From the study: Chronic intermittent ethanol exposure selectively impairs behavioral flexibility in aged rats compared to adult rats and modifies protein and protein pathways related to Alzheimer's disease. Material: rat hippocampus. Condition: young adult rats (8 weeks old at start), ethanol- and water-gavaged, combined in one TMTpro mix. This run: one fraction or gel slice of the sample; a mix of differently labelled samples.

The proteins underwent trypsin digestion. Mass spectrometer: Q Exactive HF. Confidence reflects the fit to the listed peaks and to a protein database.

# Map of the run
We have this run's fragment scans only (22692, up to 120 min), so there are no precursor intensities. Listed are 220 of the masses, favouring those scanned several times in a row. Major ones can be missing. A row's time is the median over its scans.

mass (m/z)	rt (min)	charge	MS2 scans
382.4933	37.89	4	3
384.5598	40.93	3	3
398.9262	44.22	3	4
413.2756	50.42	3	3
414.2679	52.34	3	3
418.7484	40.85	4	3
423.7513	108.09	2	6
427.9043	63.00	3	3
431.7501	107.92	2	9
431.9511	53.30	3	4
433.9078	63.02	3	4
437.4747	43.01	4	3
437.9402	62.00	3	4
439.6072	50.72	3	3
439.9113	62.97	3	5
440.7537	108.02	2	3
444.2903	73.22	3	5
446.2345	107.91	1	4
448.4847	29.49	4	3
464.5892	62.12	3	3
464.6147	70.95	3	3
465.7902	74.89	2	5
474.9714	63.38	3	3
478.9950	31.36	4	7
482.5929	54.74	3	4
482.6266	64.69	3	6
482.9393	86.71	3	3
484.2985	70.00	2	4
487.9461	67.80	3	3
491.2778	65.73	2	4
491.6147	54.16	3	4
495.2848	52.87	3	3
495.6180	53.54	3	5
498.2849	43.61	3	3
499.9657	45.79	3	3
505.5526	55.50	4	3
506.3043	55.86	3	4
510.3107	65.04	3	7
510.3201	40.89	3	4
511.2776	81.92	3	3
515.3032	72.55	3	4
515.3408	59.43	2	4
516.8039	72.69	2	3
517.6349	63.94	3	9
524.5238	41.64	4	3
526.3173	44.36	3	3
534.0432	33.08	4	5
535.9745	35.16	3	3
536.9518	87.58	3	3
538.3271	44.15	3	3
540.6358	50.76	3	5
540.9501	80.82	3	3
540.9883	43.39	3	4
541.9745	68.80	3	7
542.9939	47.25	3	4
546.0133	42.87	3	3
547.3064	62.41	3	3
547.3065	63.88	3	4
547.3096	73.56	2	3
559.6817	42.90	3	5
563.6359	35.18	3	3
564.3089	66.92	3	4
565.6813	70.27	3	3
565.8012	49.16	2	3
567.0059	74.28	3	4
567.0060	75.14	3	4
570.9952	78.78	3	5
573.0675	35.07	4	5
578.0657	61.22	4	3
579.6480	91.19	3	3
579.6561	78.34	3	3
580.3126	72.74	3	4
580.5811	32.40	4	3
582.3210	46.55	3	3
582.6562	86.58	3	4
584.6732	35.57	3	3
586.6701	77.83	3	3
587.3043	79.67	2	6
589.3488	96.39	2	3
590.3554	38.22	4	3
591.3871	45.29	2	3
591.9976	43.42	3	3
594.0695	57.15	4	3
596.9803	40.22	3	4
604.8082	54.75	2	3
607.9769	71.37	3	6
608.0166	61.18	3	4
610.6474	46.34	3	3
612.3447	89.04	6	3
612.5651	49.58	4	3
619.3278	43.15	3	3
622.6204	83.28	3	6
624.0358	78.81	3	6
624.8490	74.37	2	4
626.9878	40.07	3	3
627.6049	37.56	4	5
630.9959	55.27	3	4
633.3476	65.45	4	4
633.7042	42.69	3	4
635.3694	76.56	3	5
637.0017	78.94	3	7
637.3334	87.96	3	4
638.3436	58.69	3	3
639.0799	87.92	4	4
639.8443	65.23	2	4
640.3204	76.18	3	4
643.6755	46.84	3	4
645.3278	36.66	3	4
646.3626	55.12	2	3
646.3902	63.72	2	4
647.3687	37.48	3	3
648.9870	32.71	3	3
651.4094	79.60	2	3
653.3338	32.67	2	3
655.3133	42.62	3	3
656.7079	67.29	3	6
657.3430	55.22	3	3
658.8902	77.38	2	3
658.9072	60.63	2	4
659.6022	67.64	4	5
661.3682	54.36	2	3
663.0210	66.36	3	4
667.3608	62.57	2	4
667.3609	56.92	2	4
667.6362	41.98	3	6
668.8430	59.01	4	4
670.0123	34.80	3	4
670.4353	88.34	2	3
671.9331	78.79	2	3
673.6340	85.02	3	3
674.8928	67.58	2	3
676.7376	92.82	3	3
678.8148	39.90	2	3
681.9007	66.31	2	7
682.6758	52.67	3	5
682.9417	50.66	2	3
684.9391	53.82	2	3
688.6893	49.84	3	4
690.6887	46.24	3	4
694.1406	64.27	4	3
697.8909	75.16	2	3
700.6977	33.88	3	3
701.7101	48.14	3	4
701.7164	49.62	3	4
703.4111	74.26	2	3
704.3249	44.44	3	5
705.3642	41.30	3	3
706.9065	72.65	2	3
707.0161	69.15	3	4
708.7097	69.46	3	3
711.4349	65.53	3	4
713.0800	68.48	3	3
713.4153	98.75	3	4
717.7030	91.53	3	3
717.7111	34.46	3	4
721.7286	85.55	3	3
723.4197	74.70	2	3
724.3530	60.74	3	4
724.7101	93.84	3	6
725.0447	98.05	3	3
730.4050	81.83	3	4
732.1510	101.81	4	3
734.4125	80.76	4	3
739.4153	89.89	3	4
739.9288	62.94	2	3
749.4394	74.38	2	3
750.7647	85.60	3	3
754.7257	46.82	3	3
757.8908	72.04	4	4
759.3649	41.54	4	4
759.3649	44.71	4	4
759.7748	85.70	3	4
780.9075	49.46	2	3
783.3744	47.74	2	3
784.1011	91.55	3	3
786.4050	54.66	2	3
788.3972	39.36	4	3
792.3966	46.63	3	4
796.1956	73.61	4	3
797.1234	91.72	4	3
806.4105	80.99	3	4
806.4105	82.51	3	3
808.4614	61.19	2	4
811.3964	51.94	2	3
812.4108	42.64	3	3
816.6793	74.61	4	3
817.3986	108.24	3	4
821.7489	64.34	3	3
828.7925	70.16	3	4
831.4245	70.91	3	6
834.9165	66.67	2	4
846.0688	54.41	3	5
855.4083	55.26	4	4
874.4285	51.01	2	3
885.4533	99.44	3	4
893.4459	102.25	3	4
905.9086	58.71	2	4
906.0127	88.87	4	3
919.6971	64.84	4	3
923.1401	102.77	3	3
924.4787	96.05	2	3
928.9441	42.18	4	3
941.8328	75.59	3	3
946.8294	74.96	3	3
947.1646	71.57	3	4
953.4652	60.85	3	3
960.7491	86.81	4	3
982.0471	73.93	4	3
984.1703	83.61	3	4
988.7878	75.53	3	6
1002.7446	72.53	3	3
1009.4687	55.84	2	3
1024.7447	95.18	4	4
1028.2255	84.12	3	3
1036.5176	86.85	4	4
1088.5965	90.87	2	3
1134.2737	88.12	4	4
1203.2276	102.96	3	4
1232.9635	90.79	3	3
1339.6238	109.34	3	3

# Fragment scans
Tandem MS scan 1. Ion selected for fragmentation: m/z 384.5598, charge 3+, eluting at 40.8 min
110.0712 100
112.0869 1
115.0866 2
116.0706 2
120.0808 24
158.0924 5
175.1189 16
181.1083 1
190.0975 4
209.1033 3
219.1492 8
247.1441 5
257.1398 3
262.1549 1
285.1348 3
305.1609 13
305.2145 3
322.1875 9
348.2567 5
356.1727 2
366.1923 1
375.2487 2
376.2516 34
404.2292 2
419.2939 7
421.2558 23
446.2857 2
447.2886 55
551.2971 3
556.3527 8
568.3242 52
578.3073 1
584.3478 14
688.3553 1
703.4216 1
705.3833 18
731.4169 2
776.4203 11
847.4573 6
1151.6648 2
Assignment: [+304.2071]-AAHFVFR, probability 0.99
Fragment matches: {"H immonium": 110.07, "R-NH3 immonium": 112.09, "F immonium": 120.08, "y1-NH3": 158.09, "y1": 175.12, "AH-CO internal": 181.11, "AH internal": 209.10, "FV-CO internal": 219.15, "FV internal": 247.14, "HF-CO internal": 257.14, "HF internal": 285.13, "y2-NH3": 305.16, "intact tag": 305.21, "y2": 322.19, "a1": 348.26, "AHF internal": 356.17, "b1": 376.25, "y3-NH3": 404.23, "a2": 419.29, "y3": 421.26, "b2": 447.29, "y4-NH3": 551.30, "a3": 556.35, "y4": 568.32, "b3": 584.35, "y5-NH3": 688.36, "a4": 703.42, "y5": 705.38, "b4": 731.42, "y6": 776.42, "parent": 1151.66}

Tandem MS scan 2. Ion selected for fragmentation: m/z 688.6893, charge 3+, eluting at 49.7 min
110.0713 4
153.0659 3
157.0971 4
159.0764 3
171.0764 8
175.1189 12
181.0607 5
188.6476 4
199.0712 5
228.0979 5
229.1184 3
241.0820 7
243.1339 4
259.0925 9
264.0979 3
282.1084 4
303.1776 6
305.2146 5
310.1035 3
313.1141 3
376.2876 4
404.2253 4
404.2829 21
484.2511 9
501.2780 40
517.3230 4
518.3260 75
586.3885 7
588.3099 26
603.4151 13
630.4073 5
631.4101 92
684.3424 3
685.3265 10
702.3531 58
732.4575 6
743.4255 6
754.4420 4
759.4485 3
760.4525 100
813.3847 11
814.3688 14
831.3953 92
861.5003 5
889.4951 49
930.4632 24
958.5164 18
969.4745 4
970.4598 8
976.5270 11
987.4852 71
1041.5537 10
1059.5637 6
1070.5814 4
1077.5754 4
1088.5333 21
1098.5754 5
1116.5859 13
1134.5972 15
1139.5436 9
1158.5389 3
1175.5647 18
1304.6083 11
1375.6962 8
Assignment: [+304.2071]-VNLEESTGVENSPTGAR, probability 0.99
Fragment matches: {"GV internal": 157.10, "TG internal": 159.08, "y1": 175.12, "VE internal": 229.12, "EE-H2O internal": 241.08, "LE internal": 243.13, "EE internal": 259.09, "y3": 303.18, "intact tag": 305.21, "a1": 376.29, "y4": 404.23, "b1": 404.28, "y5-NH3": 484.25, "y5": 501.28, "b2": 518.33, "y6": 588.31, "a3": 603.42, "b3": 631.41, "y7-H2O": 684.34, "y7-NH3": 685.33, "y7": 702.35, "a4": 732.46, "b4-NH3": 743.43, "b4": 760.45, "y8-H2O": 813.38, "y8-NH3": 814.37, "y8": 831.40, "a5": 861.50, "b5": 889.50, "y9": 930.46, "b6-H2O": 958.52, "y10-H2O": 969.47, "y10-NH3": 970.46, "b6": 976.53, "y10": 987.49, "b7-H2O": 1059.56, "b7": 1077.58, "y11": 1088.53, "b8-H2O": 1116.59, "b8": 1134.60, "y12-NH3": 1158.54, "y12": 1175.56, "y13": 1304.61}

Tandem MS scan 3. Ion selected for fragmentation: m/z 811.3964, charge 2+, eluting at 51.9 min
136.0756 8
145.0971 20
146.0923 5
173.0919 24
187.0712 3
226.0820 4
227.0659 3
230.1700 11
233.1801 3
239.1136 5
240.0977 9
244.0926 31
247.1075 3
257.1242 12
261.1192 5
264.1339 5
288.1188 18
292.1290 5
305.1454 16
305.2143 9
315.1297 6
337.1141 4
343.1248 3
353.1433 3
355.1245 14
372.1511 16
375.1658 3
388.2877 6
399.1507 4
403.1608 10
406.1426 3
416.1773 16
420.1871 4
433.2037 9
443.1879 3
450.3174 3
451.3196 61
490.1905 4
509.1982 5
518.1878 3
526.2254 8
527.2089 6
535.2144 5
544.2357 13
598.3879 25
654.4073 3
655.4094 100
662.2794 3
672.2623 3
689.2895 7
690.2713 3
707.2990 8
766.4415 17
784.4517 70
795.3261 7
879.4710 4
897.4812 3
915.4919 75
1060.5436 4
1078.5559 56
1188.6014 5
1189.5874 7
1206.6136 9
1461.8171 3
Assignment: TADQQYMEGFK[+304.2071], probability 0.99
Fragment matches: {"Y immonium": 136.08, "a2": 145.10, "b2": 173.09, "AD internal": 187.07, "DQ internal": 244.09, "QQ internal": 257.12, "QY-CO internal": 264.13, "b3": 288.12, "QY internal": 292.13, "intact tag": 305.21, "ADQ internal": 315.13, "DQQ internal": 372.15, "b4-NH3": 399.15, "b4": 416.18, "QQY internal": 420.19, "ADQQ internal": 443.19, "y1": 451.32, "b5-H2O": 526.23, "b5-NH3": 527.21, "DQQY internal": 535.21, "b5": 544.24, "y2": 598.39, "y3": 655.41, "b6-H2O": 689.29, "b6-NH3": 690.27, "b6": 707.30, "y4-H2O": 766.44, "y4": 784.45, "y5-H2O": 897.48, "y5": 915.49, "y6-H2O": 1060.54, "y6": 1078.56, "y7-H2O": 1188.60, "y7-NH3": 1189.59, "y7": 1206.61}

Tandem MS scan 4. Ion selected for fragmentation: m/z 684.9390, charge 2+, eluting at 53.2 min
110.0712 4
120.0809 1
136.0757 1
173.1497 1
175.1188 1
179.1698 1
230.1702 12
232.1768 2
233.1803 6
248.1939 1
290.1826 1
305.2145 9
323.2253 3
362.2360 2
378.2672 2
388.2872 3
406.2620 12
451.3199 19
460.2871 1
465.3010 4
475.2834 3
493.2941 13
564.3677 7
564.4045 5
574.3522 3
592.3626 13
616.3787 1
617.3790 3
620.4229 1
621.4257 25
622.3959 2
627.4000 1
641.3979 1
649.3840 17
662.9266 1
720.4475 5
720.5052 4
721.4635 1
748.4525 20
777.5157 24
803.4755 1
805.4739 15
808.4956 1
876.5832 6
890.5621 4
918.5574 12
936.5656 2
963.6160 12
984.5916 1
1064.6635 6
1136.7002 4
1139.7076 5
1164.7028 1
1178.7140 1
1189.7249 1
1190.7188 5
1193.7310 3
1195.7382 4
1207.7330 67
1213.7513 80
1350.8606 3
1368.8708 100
Assignment: [+304.2071]-TSVGVGLK[+304.2071], probability 0.99
Fragment matches: {"intact tag": 305.21, "a1": 378.27, "b1": 406.26, "y1": 451.32, "a2": 465.30, "b2-H2O": 475.28, "b2": 493.29, "a3": 564.37, "y2": 564.40, "b3-H2O": 574.35, "b3": 592.36, "y3": 621.43, "b4": 649.38, "b5": 748.45, "y5": 777.52, "b6": 805.47, "y6": 876.58, "a7": 890.56, "b7": 918.56, "y7": 963.62, "parent": 1368.87}

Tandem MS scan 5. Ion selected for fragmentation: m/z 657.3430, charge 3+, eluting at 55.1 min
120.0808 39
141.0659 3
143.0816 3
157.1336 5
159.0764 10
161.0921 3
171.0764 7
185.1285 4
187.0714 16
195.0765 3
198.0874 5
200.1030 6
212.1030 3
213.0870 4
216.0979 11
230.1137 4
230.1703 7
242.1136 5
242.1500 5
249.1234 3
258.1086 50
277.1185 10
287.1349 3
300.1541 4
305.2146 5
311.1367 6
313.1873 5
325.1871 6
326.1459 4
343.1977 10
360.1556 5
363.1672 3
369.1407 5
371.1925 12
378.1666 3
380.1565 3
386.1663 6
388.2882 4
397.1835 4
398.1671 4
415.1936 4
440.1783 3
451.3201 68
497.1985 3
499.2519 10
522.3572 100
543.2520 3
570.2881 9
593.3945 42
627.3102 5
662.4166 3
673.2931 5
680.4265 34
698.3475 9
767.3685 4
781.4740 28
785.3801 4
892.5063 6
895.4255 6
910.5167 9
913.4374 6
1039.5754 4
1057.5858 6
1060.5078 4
Assignment: ADALQAGASQFETSAAK[+304.2071], probability 0.99
Fragment matches: {"F immonium": 120.08, "AA internal": 143.08, "AL-CO internal": 157.13, "a2": 159.08, "AL internal": 185.13, "b2": 187.07, "SQ-H2O internal": 198.09, "QA internal": 200.10, "SQ internal": 216.10, "a3": 230.11, "LQ internal": 242.15, "FE-CO internal": 249.12, "b3": 258.11, "FE internal": 277.12, "ASQ internal": 287.13, "DAL internal": 300.15, "intact tag": 305.21, "ALQ internal": 313.19, "a4": 343.20, "FET-H2O internal": 360.16, "SQF internal": 363.17, "b4": 371.19, "FET internal": 378.17, "y1": 451.32, "b5": 499.25, "y2": 522.36, "b6": 570.29, "y3": 593.39, "b7": 627.31, "y4-H2O": 662.42, "y4": 680.43, "b8": 698.35, "b9-H2O": 767.37, "y5": 781.47, "b9": 785.38, "y6-H2O": 892.51, "b10-H2O": 895.43, "y6": 910.52, "b10": 913.44, "y7-H2O": 1039.58, "y7": 1057.59, "b11": 1060.51}

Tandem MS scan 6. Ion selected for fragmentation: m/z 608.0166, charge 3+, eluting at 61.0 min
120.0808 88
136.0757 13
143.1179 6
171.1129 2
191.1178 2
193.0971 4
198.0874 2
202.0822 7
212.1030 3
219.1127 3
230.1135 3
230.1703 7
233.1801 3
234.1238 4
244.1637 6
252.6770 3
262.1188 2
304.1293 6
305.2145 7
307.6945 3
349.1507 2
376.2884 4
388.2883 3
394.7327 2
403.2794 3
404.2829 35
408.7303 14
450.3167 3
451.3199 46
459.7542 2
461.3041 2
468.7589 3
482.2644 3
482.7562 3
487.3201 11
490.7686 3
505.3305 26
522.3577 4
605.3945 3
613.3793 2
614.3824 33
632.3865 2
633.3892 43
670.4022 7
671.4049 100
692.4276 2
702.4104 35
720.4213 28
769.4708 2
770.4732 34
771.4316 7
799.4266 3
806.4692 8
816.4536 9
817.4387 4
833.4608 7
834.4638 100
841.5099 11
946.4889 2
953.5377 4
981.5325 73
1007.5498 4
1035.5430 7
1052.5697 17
Assignment: [+304.2071]-VTQSNFAVGYK[+304.2071], probability 0.99
Fragment matches: {"F immonium": 120.08, "Y immonium": 136.08, "AV-CO internal": 143.12, "AV internal": 171.11, "FA-CO internal": 191.12, "SN internal": 202.08, "TQ-H2O internal": 212.10, "FA internal": 219.11, "TQ internal": 230.11, "NF-CO internal": 234.12, "NF internal": 262.12, "intact tag": 305.21, "y2^2": 307.69, "SNF internal": 349.15, "a1": 376.29, "b1": 404.28, "y1": 451.32, "b2-H2O": 487.32, "b2": 505.33, "a3": 605.39, "y2": 614.38, "b3": 633.39, "y3": 671.40, "a4": 692.43, "b4-H2O": 702.41, "b4": 720.42, "y4": 770.47, "a5": 806.47, "b5-H2O": 816.45, "b5-NH3": 817.44, "b5": 834.46, "y5": 841.51, "a6": 953.54, "b6": 981.53, "b7-NH3": 1035.54, "b7": 1052.57}

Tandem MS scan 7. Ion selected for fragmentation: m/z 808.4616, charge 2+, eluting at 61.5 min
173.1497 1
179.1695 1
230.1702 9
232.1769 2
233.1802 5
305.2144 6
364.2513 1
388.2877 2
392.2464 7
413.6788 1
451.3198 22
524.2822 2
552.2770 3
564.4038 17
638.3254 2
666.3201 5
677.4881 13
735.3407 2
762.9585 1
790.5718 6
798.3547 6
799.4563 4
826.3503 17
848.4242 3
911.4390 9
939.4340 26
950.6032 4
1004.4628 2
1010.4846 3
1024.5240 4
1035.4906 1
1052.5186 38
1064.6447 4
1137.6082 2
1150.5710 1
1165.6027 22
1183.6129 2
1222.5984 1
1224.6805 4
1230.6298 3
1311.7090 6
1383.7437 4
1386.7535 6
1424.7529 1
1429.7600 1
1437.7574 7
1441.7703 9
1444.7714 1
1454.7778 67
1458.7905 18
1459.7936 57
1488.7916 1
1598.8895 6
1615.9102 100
Assignment: [+304.2071]-SC[+57.0215]NC[+57.0215]LLLK[+304.2071], probability 0.99
Fragment matches: {"intact tag": 305.21, "a1": 364.25, "b1": 392.25, "y1": 451.32, "a2": 524.28, "b2": 552.28, "y2": 564.40, "a3": 638.33, "b3": 666.32, "y3": 677.49, "y4": 790.57, "a4": 798.35, "parent-H2O^2": 799.46, "b4": 826.35, "a5": 911.44, "b5": 939.43, "y5": 950.60, "a6": 1024.52, "b6-NH3": 1035.49, "b6": 1052.52, "y6": 1064.64, "a7": 1137.61, "b7": 1165.60, "y7": 1224.68, "parent": 1615.91}

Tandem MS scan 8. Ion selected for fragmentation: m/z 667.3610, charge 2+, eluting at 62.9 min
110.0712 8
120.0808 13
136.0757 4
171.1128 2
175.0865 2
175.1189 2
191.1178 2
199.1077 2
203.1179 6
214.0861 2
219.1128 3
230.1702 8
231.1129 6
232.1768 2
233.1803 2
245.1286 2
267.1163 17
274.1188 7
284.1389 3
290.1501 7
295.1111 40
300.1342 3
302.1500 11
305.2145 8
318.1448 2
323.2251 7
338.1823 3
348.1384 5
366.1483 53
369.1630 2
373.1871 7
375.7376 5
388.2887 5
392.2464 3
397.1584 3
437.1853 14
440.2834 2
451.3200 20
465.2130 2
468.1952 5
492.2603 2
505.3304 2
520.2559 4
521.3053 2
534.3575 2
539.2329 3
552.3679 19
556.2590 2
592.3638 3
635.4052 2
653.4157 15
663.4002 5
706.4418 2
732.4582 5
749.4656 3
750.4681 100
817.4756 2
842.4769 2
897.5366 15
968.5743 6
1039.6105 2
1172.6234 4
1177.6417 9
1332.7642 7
Assignment: M[+15.9949]FAAFPTTK[+304.2071], probability 0.99
Fragment matches: {"F immonium": 120.08, "PT-CO internal": 171.11, "FA-CO internal": 191.12, "PT internal": 199.11, "FA internal": 219.11, "b2-CH4SO": 231.11, "FP internal": 245.13, "a2": 267.12, "FAA internal": 290.15, "b2": 295.11, "b3-CH4SO": 302.15, "intact tag": 305.21, "b3-H2O": 348.14, "b3": 366.15, "b4-CH4SO": 373.19, "y4^2": 375.74, "b4": 437.19, "y1": 451.32, "b5-CH4SO": 520.26, "y2-H2O": 534.36, "y2": 552.37, "y3-H2O": 635.41, "y3": 653.42, "y4-H2O": 732.46, "y4": 750.47, "y5": 897.54, "y6": 968.57, "y7": 1039.61}

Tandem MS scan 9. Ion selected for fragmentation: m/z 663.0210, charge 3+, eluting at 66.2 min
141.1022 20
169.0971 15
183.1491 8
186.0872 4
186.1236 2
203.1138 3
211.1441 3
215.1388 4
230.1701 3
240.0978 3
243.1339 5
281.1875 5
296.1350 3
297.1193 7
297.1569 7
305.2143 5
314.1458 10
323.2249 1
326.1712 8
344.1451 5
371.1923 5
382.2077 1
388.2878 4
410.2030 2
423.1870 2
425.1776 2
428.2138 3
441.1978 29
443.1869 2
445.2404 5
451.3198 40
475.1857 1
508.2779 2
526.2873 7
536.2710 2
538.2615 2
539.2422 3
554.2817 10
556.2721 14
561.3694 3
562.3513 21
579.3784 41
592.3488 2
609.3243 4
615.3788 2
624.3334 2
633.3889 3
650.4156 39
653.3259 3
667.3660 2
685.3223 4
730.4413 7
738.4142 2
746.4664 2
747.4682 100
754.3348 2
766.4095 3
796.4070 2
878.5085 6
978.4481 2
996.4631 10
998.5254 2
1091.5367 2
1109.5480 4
Assignment: LEQGQPIDDLMPAQK[+304.2071], probability 0.99
Fragment matches: {"PA-CO internal": 141.10, "PA internal": 169.10, "PI-CO internal": 183.15, "QG internal": 186.09, "PI internal": 211.14, "a2": 215.14, "b2": 243.13, "PAQ internal": 297.16, "intact tag": 305.21, "QGQ internal": 314.15, "PID internal": 326.17, "IDD internal": 344.15, "b3": 371.19, "b4-H2O": 410.20, "b4": 428.21, "PIDD internal": 441.20, "EQGQ internal": 443.19, "y1": 451.32, "DDLM internal": 475.19, "b5-H2O": 538.26, "b5-NH3": 539.24, "PIDDL internal": 554.28, "b5": 556.27, "y2-H2O": 561.37, "y2-NH3": 562.35, "y2": 579.38, "y3-NH3": 633.39, "y3": 650.42, "b6": 653.33, "PIDDLM internal": 685.32, "y4-NH3": 730.44, "a7": 738.41, "y4": 747.47, "b7": 766.41, "y5": 878.51, "b9-H2O": 978.45, "b9": 996.46, "b10-H2O": 1091.54, "b10": 1109.55}

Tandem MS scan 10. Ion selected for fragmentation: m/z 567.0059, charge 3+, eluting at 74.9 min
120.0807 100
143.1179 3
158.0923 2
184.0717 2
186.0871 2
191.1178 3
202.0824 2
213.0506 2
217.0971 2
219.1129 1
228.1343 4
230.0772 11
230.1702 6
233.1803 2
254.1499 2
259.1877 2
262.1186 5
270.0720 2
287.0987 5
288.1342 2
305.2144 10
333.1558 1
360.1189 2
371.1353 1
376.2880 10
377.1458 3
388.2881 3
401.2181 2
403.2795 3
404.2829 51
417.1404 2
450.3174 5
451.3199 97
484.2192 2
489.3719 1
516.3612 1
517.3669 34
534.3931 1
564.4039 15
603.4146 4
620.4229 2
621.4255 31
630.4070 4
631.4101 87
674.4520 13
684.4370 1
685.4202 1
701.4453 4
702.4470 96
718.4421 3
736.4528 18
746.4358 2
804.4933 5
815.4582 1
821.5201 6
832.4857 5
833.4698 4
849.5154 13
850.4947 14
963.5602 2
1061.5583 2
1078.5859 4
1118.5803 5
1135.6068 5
Assignment: [+304.2071]-VINAFNDGLK[+304.2071], probability 0.99
Fragment matches: {"F immonium": 120.08, "NA-CO internal": 158.09, "NA internal": 186.09, "AF-CO internal": 191.12, "ND-CO internal": 202.08, "AF internal": 219.11, "IN internal": 228.13, "ND internal": 230.08, "FN internal": 262.12, "NDG internal": 287.10, "intact tag": 305.21, "NAF internal": 333.16, "a1": 376.29, "FND internal": 377.15, "b1": 404.28, "y1": 451.32, "a2": 489.37, "b2": 517.37, "y2": 564.40, "a3": 603.41, "y3": 621.43, "b3": 631.41, "a4": 674.45, "b4-H2O": 684.44, "b4-NH3": 685.42, "b4": 702.45, "y4-H2O": 718.44, "y4": 736.45, "a5": 821.52, "b5-NH3": 832.49, "y5-NH3": 833.47, "b5": 849.52, "y5": 850.49, "b6": 963.56, "b7-NH3": 1061.56, "b7": 1078.59, "b8-NH3": 1118.58, "b8": 1135.61}

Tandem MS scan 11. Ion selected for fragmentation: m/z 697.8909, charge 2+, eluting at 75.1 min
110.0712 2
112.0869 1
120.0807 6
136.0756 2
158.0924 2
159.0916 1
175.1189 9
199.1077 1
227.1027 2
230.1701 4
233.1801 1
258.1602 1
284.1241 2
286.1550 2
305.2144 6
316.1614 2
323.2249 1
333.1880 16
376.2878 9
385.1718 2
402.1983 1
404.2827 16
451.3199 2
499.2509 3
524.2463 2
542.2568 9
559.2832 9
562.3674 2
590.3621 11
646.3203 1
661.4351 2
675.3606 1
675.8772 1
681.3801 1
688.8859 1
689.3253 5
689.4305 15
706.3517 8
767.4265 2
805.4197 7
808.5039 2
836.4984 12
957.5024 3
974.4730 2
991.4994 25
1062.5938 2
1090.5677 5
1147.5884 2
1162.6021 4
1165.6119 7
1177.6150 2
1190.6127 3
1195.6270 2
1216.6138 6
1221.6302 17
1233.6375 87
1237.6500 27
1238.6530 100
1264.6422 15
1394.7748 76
Assignment: [+304.2071]-VWVFPEGTR, probability 0.99
Fragment matches: {"R-NH3 immonium": 112.09, "F immonium": 120.08, "y1-NH3": 158.09, "W immonium": 159.09, "y1": 175.12, "PEG internal": 284.12, "intact tag": 305.21, "y3-NH3": 316.16, "y3": 333.19, "a1": 376.29, "PEGT internal": 385.17, "b1": 404.28, "y5-NH3": 542.26, "y5": 559.28, "a2": 562.37, "b2": 590.36, "a3": 661.44, "parent-H2O^2": 688.89, "y6-NH3": 689.33, "b3": 689.43, "y6": 706.35, "y7": 805.42, "a4": 808.50, "b4": 836.50, "y8-NH3": 974.47, "y8": 991.50, "b6": 1062.59, "parent": 1394.77}

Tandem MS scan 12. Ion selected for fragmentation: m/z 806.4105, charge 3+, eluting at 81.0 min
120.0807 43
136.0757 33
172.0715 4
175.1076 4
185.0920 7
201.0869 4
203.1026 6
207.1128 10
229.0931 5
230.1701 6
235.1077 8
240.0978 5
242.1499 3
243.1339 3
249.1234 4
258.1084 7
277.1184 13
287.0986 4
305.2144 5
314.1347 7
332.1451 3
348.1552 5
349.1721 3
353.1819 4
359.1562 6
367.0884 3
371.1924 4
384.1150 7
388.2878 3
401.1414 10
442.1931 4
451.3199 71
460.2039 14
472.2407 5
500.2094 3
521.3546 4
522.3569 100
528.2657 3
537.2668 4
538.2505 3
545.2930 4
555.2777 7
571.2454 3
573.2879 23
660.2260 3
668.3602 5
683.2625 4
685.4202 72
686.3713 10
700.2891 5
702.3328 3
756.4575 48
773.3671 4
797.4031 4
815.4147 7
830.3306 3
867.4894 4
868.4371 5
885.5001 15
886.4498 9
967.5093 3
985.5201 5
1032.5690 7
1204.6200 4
Assignment: TTEQLIEAVNNGDFEAYAK[+304.2071], probability 0.99
Fragment matches: {"F immonium": 120.08, "Y immonium": 136.08, "NG internal": 172.07, "a2": 175.11, "b2-H2O": 185.09, "EA internal": 201.09, "b2": 203.10, "AY-CO internal": 207.11, "NN internal": 229.09, "AY internal": 235.11, "EQ-H2O internal": 240.10, "QL internal": 242.15, "IE internal": 243.13, "FE-CO internal": 249.12, "EQ internal": 258.11, "FE internal": 277.12, "NGD internal": 287.10, "intact tag": 305.21, "b3-H2O": 314.13, "b3": 332.15, "FEA internal": 348.16, "EQL-H2O internal": 353.18, "TEQ internal": 359.16, "EQL internal": 371.19, "NNGD internal": 401.14, "b4-H2O": 442.19, "y1": 451.32, "b4": 460.20, "TEQL internal": 472.24, "y2": 522.36, "a5": 545.29, "b5-H2O": 555.28, "b5": 573.29, "b6-H2O": 668.36, "y3": 685.42, "b6": 686.37, "y4": 756.46, "b7-H2O": 797.40, "b7": 815.41, "y5-H2O": 867.49, "b8-H2O": 868.44, "y5": 885.50, "b8": 886.45, "b9-H2O": 967.51, "b9": 985.52, "y6": 1032.57, "y8": 1204.62}

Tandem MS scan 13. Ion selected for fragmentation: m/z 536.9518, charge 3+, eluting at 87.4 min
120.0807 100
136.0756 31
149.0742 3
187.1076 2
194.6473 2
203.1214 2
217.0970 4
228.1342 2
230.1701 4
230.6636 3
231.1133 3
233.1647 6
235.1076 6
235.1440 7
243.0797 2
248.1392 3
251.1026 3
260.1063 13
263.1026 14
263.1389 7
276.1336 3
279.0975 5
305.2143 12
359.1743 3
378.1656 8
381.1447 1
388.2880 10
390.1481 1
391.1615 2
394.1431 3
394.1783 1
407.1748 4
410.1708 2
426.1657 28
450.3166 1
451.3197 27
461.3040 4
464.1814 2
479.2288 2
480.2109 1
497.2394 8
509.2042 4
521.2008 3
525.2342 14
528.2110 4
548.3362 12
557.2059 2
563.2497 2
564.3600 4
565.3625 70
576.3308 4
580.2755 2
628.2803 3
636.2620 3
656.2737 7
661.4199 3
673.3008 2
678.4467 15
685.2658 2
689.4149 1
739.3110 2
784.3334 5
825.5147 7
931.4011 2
Assignment: FDYVMQFLNK[+304.2071], probability 0.99
Fragment matches: {"F immonium": 120.08, "Y immonium": 136.08, "LN internal": 228.13, "a2": 235.11, "YV-CO internal": 235.14, "QF-CO internal": 248.14, "DY-CO internal": 251.10, "MQ internal": 260.11, "b2": 263.10, "YV internal": 263.14, "QF internal": 276.13, "DY internal": 279.10, "intact tag": 305.21, "VMQ internal": 359.17, "DYV internal": 378.17, "YVM internal": 394.18, "MQF internal": 407.17, "b3": 426.17, "y1": 451.32, "a4": 497.24, "DYVM internal": 509.20, "b4": 525.23, "y2-NH3": 548.34, "y2": 565.36, "a5": 628.28, "b5": 656.27, "y3-NH3": 661.42, "y3": 678.45, "b6": 784.33, "y4": 825.51, "b7": 931.40}

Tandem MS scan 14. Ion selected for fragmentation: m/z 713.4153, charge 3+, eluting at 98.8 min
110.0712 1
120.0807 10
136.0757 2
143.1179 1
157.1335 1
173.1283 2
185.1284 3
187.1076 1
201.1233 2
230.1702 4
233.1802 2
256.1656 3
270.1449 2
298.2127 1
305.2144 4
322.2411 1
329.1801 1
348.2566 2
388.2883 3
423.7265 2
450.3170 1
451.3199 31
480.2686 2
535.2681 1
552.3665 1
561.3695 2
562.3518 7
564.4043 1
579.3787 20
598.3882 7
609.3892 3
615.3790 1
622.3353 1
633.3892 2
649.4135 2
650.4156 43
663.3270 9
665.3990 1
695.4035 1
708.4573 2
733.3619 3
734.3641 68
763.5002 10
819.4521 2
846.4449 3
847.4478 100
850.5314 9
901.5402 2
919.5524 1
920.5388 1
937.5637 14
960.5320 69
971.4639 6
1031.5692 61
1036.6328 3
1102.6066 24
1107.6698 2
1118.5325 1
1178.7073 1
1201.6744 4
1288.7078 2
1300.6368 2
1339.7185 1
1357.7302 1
Assignment: [+304.2071]-DDGAAILAAVSSIAQK[+304.2071], probability 0.99
Fragment matches: {"AI-CO internal": 157.13, "SI-CO internal": 173.13, "AI internal": 185.13, "VS internal": 187.11, "SI internal": 201.12, "AAI internal": 256.17, "AIL internal": 298.21, "intact tag": 305.21, "AAVS internal": 329.18, "y1": 451.32, "b2": 535.27, "y2-H2O": 561.37, "y2-NH3": 562.35, "y2": 579.38, "y3-NH3": 633.39, "y3": 650.42, "b4": 663.33, "b5": 734.36, "y4": 763.50, "a6": 819.45, "b6": 847.45, "y5": 850.53, "y6-H2O": 919.55, "y6-NH3": 920.54, "y6": 937.56, "b7": 960.53, "b8": 1031.57, "y7": 1036.63, "b9": 1102.61, "y8": 1107.67, "y9": 1178.71, "b10": 1201.67, "b11": 1288.71, "b12-H2O": 1357.73}

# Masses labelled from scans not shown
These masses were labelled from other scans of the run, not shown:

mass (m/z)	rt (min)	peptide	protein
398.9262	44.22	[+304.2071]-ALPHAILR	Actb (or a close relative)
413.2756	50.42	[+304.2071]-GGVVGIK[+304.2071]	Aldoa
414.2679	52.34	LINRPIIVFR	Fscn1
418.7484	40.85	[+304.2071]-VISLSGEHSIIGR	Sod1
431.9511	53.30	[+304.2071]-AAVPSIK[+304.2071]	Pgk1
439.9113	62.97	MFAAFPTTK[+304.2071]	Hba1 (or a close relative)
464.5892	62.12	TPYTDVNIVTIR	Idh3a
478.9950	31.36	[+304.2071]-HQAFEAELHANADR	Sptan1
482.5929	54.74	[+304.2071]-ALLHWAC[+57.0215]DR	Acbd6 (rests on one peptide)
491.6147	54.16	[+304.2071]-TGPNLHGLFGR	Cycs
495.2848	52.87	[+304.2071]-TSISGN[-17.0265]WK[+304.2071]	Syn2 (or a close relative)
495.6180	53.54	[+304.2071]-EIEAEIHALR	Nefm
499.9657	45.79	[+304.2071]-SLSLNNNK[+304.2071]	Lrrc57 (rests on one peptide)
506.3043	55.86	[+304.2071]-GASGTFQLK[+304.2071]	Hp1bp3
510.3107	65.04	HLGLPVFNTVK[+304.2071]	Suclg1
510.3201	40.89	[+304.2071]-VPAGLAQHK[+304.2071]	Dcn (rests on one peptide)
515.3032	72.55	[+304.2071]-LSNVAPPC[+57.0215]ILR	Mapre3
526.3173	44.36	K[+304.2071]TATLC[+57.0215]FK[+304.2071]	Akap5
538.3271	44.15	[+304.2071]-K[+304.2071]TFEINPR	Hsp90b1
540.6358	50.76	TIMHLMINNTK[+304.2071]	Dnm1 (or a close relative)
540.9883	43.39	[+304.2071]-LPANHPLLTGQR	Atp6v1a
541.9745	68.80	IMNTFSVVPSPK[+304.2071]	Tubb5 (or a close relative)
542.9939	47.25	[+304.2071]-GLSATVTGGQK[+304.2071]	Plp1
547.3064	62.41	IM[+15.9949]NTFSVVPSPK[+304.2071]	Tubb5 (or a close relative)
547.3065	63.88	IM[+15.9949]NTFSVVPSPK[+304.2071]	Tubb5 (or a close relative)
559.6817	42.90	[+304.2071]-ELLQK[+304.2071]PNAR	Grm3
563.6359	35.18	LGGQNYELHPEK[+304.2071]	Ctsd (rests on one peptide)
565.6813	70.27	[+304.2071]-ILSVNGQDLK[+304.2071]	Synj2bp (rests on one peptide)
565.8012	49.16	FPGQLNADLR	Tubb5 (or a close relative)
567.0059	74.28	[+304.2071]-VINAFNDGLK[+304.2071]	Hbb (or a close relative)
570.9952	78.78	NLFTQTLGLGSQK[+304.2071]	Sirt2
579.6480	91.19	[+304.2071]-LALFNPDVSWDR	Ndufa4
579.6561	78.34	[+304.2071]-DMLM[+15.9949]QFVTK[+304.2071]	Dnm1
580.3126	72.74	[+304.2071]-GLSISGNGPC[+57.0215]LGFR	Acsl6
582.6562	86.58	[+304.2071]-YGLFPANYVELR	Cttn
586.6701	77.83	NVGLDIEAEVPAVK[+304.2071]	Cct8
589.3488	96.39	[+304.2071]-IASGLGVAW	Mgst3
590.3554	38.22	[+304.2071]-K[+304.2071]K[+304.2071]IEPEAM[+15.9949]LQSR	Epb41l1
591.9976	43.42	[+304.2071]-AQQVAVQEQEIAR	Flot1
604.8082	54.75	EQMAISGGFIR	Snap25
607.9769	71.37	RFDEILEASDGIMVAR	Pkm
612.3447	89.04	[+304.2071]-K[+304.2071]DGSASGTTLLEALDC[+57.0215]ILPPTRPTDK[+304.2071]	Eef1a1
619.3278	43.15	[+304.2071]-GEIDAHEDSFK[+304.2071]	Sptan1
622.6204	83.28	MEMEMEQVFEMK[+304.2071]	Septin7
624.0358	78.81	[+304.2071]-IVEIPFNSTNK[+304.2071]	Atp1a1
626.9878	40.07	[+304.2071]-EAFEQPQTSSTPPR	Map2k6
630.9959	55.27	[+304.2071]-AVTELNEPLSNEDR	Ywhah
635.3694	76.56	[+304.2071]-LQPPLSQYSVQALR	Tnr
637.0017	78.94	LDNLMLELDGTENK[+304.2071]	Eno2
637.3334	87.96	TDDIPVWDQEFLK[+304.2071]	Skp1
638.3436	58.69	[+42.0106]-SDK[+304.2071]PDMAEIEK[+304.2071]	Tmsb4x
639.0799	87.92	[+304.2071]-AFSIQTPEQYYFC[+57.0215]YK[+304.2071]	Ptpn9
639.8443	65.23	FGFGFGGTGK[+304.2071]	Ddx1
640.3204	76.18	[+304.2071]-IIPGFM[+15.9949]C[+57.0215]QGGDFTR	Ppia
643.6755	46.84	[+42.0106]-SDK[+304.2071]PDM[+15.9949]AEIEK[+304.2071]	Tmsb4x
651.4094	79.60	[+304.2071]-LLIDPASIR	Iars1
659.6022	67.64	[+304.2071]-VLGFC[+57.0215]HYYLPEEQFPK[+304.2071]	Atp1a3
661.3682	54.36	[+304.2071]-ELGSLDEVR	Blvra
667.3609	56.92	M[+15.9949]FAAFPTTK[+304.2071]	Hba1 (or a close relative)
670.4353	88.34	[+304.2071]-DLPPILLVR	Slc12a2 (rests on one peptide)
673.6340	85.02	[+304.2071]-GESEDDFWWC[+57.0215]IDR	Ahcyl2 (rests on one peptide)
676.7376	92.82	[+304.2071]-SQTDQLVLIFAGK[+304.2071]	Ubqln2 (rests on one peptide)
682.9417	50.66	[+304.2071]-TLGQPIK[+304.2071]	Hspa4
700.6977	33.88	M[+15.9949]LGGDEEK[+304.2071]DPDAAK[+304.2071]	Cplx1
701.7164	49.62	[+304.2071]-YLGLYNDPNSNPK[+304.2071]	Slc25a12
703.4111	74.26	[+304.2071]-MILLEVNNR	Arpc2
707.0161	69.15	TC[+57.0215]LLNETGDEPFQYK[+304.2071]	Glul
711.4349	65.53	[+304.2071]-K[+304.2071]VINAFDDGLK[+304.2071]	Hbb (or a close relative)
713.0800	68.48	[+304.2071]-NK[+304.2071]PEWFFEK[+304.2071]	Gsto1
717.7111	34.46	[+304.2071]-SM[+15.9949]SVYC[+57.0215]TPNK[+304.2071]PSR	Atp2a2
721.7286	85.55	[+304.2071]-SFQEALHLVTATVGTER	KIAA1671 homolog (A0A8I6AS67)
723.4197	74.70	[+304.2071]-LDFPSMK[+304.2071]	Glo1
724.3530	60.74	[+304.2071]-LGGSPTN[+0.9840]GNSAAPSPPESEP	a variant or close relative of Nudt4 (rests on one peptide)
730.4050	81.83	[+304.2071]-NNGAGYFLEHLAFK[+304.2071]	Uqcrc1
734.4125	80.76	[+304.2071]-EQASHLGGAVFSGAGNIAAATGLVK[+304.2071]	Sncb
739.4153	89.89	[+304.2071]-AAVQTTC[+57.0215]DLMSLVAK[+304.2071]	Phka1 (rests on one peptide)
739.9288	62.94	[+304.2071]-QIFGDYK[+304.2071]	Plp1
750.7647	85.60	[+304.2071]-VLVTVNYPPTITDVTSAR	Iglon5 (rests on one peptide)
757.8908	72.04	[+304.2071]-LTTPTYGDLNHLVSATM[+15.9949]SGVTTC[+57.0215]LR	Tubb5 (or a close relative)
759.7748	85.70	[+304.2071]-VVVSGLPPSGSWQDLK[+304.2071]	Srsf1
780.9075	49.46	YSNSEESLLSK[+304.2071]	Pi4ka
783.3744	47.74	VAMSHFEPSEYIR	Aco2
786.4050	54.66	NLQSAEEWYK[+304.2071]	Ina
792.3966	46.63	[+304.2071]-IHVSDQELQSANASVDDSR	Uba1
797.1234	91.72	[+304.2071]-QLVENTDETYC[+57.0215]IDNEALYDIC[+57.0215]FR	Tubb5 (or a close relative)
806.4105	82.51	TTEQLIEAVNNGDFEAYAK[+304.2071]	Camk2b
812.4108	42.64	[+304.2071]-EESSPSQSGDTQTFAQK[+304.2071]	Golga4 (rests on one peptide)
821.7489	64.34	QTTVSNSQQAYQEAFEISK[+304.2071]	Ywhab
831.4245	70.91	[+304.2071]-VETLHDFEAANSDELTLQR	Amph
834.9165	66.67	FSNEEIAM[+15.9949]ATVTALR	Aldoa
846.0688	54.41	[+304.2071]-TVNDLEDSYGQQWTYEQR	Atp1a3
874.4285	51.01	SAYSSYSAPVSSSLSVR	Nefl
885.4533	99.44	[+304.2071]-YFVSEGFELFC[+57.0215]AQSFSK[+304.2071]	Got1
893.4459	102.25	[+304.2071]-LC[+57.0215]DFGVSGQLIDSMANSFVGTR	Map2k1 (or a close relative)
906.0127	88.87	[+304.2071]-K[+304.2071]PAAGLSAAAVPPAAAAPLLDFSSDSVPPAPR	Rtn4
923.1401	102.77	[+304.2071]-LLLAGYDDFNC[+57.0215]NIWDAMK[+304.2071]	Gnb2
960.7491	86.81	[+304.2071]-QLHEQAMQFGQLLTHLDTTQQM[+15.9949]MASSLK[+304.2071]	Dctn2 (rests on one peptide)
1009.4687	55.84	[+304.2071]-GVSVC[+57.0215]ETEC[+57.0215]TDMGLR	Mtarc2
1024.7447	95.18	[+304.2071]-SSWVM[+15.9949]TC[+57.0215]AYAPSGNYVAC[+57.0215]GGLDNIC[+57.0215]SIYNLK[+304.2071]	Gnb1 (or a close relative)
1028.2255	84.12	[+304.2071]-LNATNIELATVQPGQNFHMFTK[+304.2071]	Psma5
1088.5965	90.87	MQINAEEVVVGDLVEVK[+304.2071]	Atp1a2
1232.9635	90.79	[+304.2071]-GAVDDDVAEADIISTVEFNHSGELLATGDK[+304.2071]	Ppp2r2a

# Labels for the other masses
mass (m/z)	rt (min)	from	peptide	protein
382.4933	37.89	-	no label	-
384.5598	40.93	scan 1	[+304.2071]-AAHFVFR	Ncam1
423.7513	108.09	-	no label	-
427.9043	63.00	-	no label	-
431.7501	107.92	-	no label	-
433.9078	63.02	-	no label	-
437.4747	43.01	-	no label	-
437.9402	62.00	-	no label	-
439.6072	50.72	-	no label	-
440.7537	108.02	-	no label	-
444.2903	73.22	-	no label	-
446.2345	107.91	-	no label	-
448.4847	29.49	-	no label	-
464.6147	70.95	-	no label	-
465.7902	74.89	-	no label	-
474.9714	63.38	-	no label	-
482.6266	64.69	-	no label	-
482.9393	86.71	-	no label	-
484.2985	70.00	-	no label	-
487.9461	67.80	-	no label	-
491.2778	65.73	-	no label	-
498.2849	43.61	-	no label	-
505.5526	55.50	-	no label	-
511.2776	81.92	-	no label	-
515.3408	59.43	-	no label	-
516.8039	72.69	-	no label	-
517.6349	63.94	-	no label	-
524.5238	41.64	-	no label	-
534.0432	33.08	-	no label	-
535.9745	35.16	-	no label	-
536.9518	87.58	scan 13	FDYVMQFLNK[+304.2071]	Gls
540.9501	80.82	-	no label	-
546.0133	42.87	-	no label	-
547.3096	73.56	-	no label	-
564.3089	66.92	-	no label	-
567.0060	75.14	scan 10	[+304.2071]-VINAFNDGLK[+304.2071]	Hbb (or a close relative)
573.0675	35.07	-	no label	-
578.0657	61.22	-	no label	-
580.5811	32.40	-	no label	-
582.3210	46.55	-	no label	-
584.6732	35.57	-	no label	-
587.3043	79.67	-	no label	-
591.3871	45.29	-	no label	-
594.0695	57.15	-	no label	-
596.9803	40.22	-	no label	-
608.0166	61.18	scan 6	[+304.2071]-VTQSNFAVGYK[+304.2071]	Vdac1
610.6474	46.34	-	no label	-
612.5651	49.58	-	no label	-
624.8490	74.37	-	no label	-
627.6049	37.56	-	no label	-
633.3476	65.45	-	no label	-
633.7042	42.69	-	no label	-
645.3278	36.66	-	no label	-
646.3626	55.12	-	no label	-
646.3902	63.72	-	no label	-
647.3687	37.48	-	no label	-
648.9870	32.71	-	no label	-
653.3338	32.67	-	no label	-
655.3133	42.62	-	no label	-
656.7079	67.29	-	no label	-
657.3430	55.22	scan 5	ADALQAGASQFETSAAK[+304.2071]	Vamp3 (or a close relative)
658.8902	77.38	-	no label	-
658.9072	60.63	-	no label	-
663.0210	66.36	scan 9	LEQGQPIDDLMPAQK[+304.2071]	Ckb
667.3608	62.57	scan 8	M[+15.9949]FAAFPTTK[+304.2071]	Hba1 (or a close relative)
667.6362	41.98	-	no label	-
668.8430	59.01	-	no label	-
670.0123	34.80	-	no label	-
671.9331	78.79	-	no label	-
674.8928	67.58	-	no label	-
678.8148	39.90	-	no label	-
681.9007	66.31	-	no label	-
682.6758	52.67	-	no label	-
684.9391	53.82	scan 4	[+304.2071]-TSVGVGLK[+304.2071]	Agrn
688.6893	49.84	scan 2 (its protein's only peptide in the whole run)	[+304.2071]-VNLEESTGVENSPTGAR	Scfd1 (rests on one peptide)
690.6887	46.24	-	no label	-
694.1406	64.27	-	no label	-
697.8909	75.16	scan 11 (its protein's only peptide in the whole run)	[+304.2071]-VWVFPEGTR	Agpat1 (rests on one peptide)
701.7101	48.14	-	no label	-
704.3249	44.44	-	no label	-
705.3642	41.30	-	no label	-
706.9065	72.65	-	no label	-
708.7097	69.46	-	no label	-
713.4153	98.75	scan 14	[+304.2071]-DDGAAILAAVSSIAQK[+304.2071]	Ndufs1
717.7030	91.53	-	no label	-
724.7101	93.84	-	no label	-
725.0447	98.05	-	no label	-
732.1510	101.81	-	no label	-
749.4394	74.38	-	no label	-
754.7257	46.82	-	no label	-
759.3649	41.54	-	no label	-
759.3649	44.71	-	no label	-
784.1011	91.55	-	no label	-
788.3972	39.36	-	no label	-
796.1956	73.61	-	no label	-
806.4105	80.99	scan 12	TTEQLIEAVNNGDFEAYAK[+304.2071]	Camk2b
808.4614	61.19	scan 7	[+304.2071]-SC[+57.0215]NC[+57.0215]LLLK[+304.2071]	Eno1
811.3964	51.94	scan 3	TADQQYMEGFK[+304.2071]	Cdc37
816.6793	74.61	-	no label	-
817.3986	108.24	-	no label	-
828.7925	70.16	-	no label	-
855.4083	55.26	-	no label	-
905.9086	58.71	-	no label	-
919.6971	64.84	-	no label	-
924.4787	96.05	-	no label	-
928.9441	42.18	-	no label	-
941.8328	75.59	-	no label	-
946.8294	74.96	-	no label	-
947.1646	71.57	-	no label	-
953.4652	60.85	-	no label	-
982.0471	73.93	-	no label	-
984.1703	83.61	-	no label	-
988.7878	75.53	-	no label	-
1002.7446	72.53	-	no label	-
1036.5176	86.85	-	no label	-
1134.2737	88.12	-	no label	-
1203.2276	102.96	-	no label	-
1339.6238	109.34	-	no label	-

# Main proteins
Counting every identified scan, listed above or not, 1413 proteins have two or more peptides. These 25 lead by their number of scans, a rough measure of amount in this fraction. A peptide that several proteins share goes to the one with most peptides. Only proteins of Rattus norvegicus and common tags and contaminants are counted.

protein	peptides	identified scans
Tubulin alpha-1A chain (Tuba1a, P68370) (or a close relative)	20	106
Tubulin beta-5 chain (Tubb5, P69897)	28	95
Sodium/potassium-transporting ATPase subunit alpha-3 (Atp1a3, P06687)	19	88
Spectrin alpha chain, non-erythrocytic 1 (Sptan1, P16086)	36	73
ATP synthase F(1) complex subunit alpha, mitochondrial (Atp5f1a, P15999)	13	42
Dynamin-1 (Dnm1, P21575)	15	41
Clathrin heavy chain 1 (Cltc, P11442)	30	39
Hemoglobin subunit beta-1 (Hbb, P02091)	13	39
Actin, cytoplasmic 1 (Actb, P60711)	17	37
Cytoplasmic dynein 1 heavy chain 1 (Dync1h1, P38650)	26	36
Spectrin beta chain (Sptbn1, A6JQC5)	22	33
Microtubule-associated protein 1A (Map1a, P34926)	20	32
Heat shock protein HSP 90-alpha (Hsp90aa1, P82995)	15	31
Myelin proteolipid protein (Plp1, P60203)	8	30
Hemoglobin subunit alpha-1/2 (Hba1, P01946)	8	30
Phosphoglycerate kinase 1 (Pgk1, P16617)	13	29
Tubulin beta-2A chain (Tubb2a, P85108)	8	29
Microtubule-associated protein 2 (Map2, P15146)	18	28
Ankyrin 2 (Ank2, A0A0G2KAS9)	21	27
Phosphoglycerate mutase 1 (Pgam1, P25113)	8	27
Dihydropyrimidinase-related protein 2 (Dpysl2, P47942)	5	26
Microtubule-associated protein 1B (Map1b, P15205)	19	25
Spectrin beta chain, non-erythrocytic 2 (Sptbn2, Q9QWN8)	14	24
Gamma-enolase (Eno2, P07323)	11	23
Guanine nucleotide-binding protein G(I)/G(S)/G(T) subunit beta-1 (Gnb1, P54311)	6	23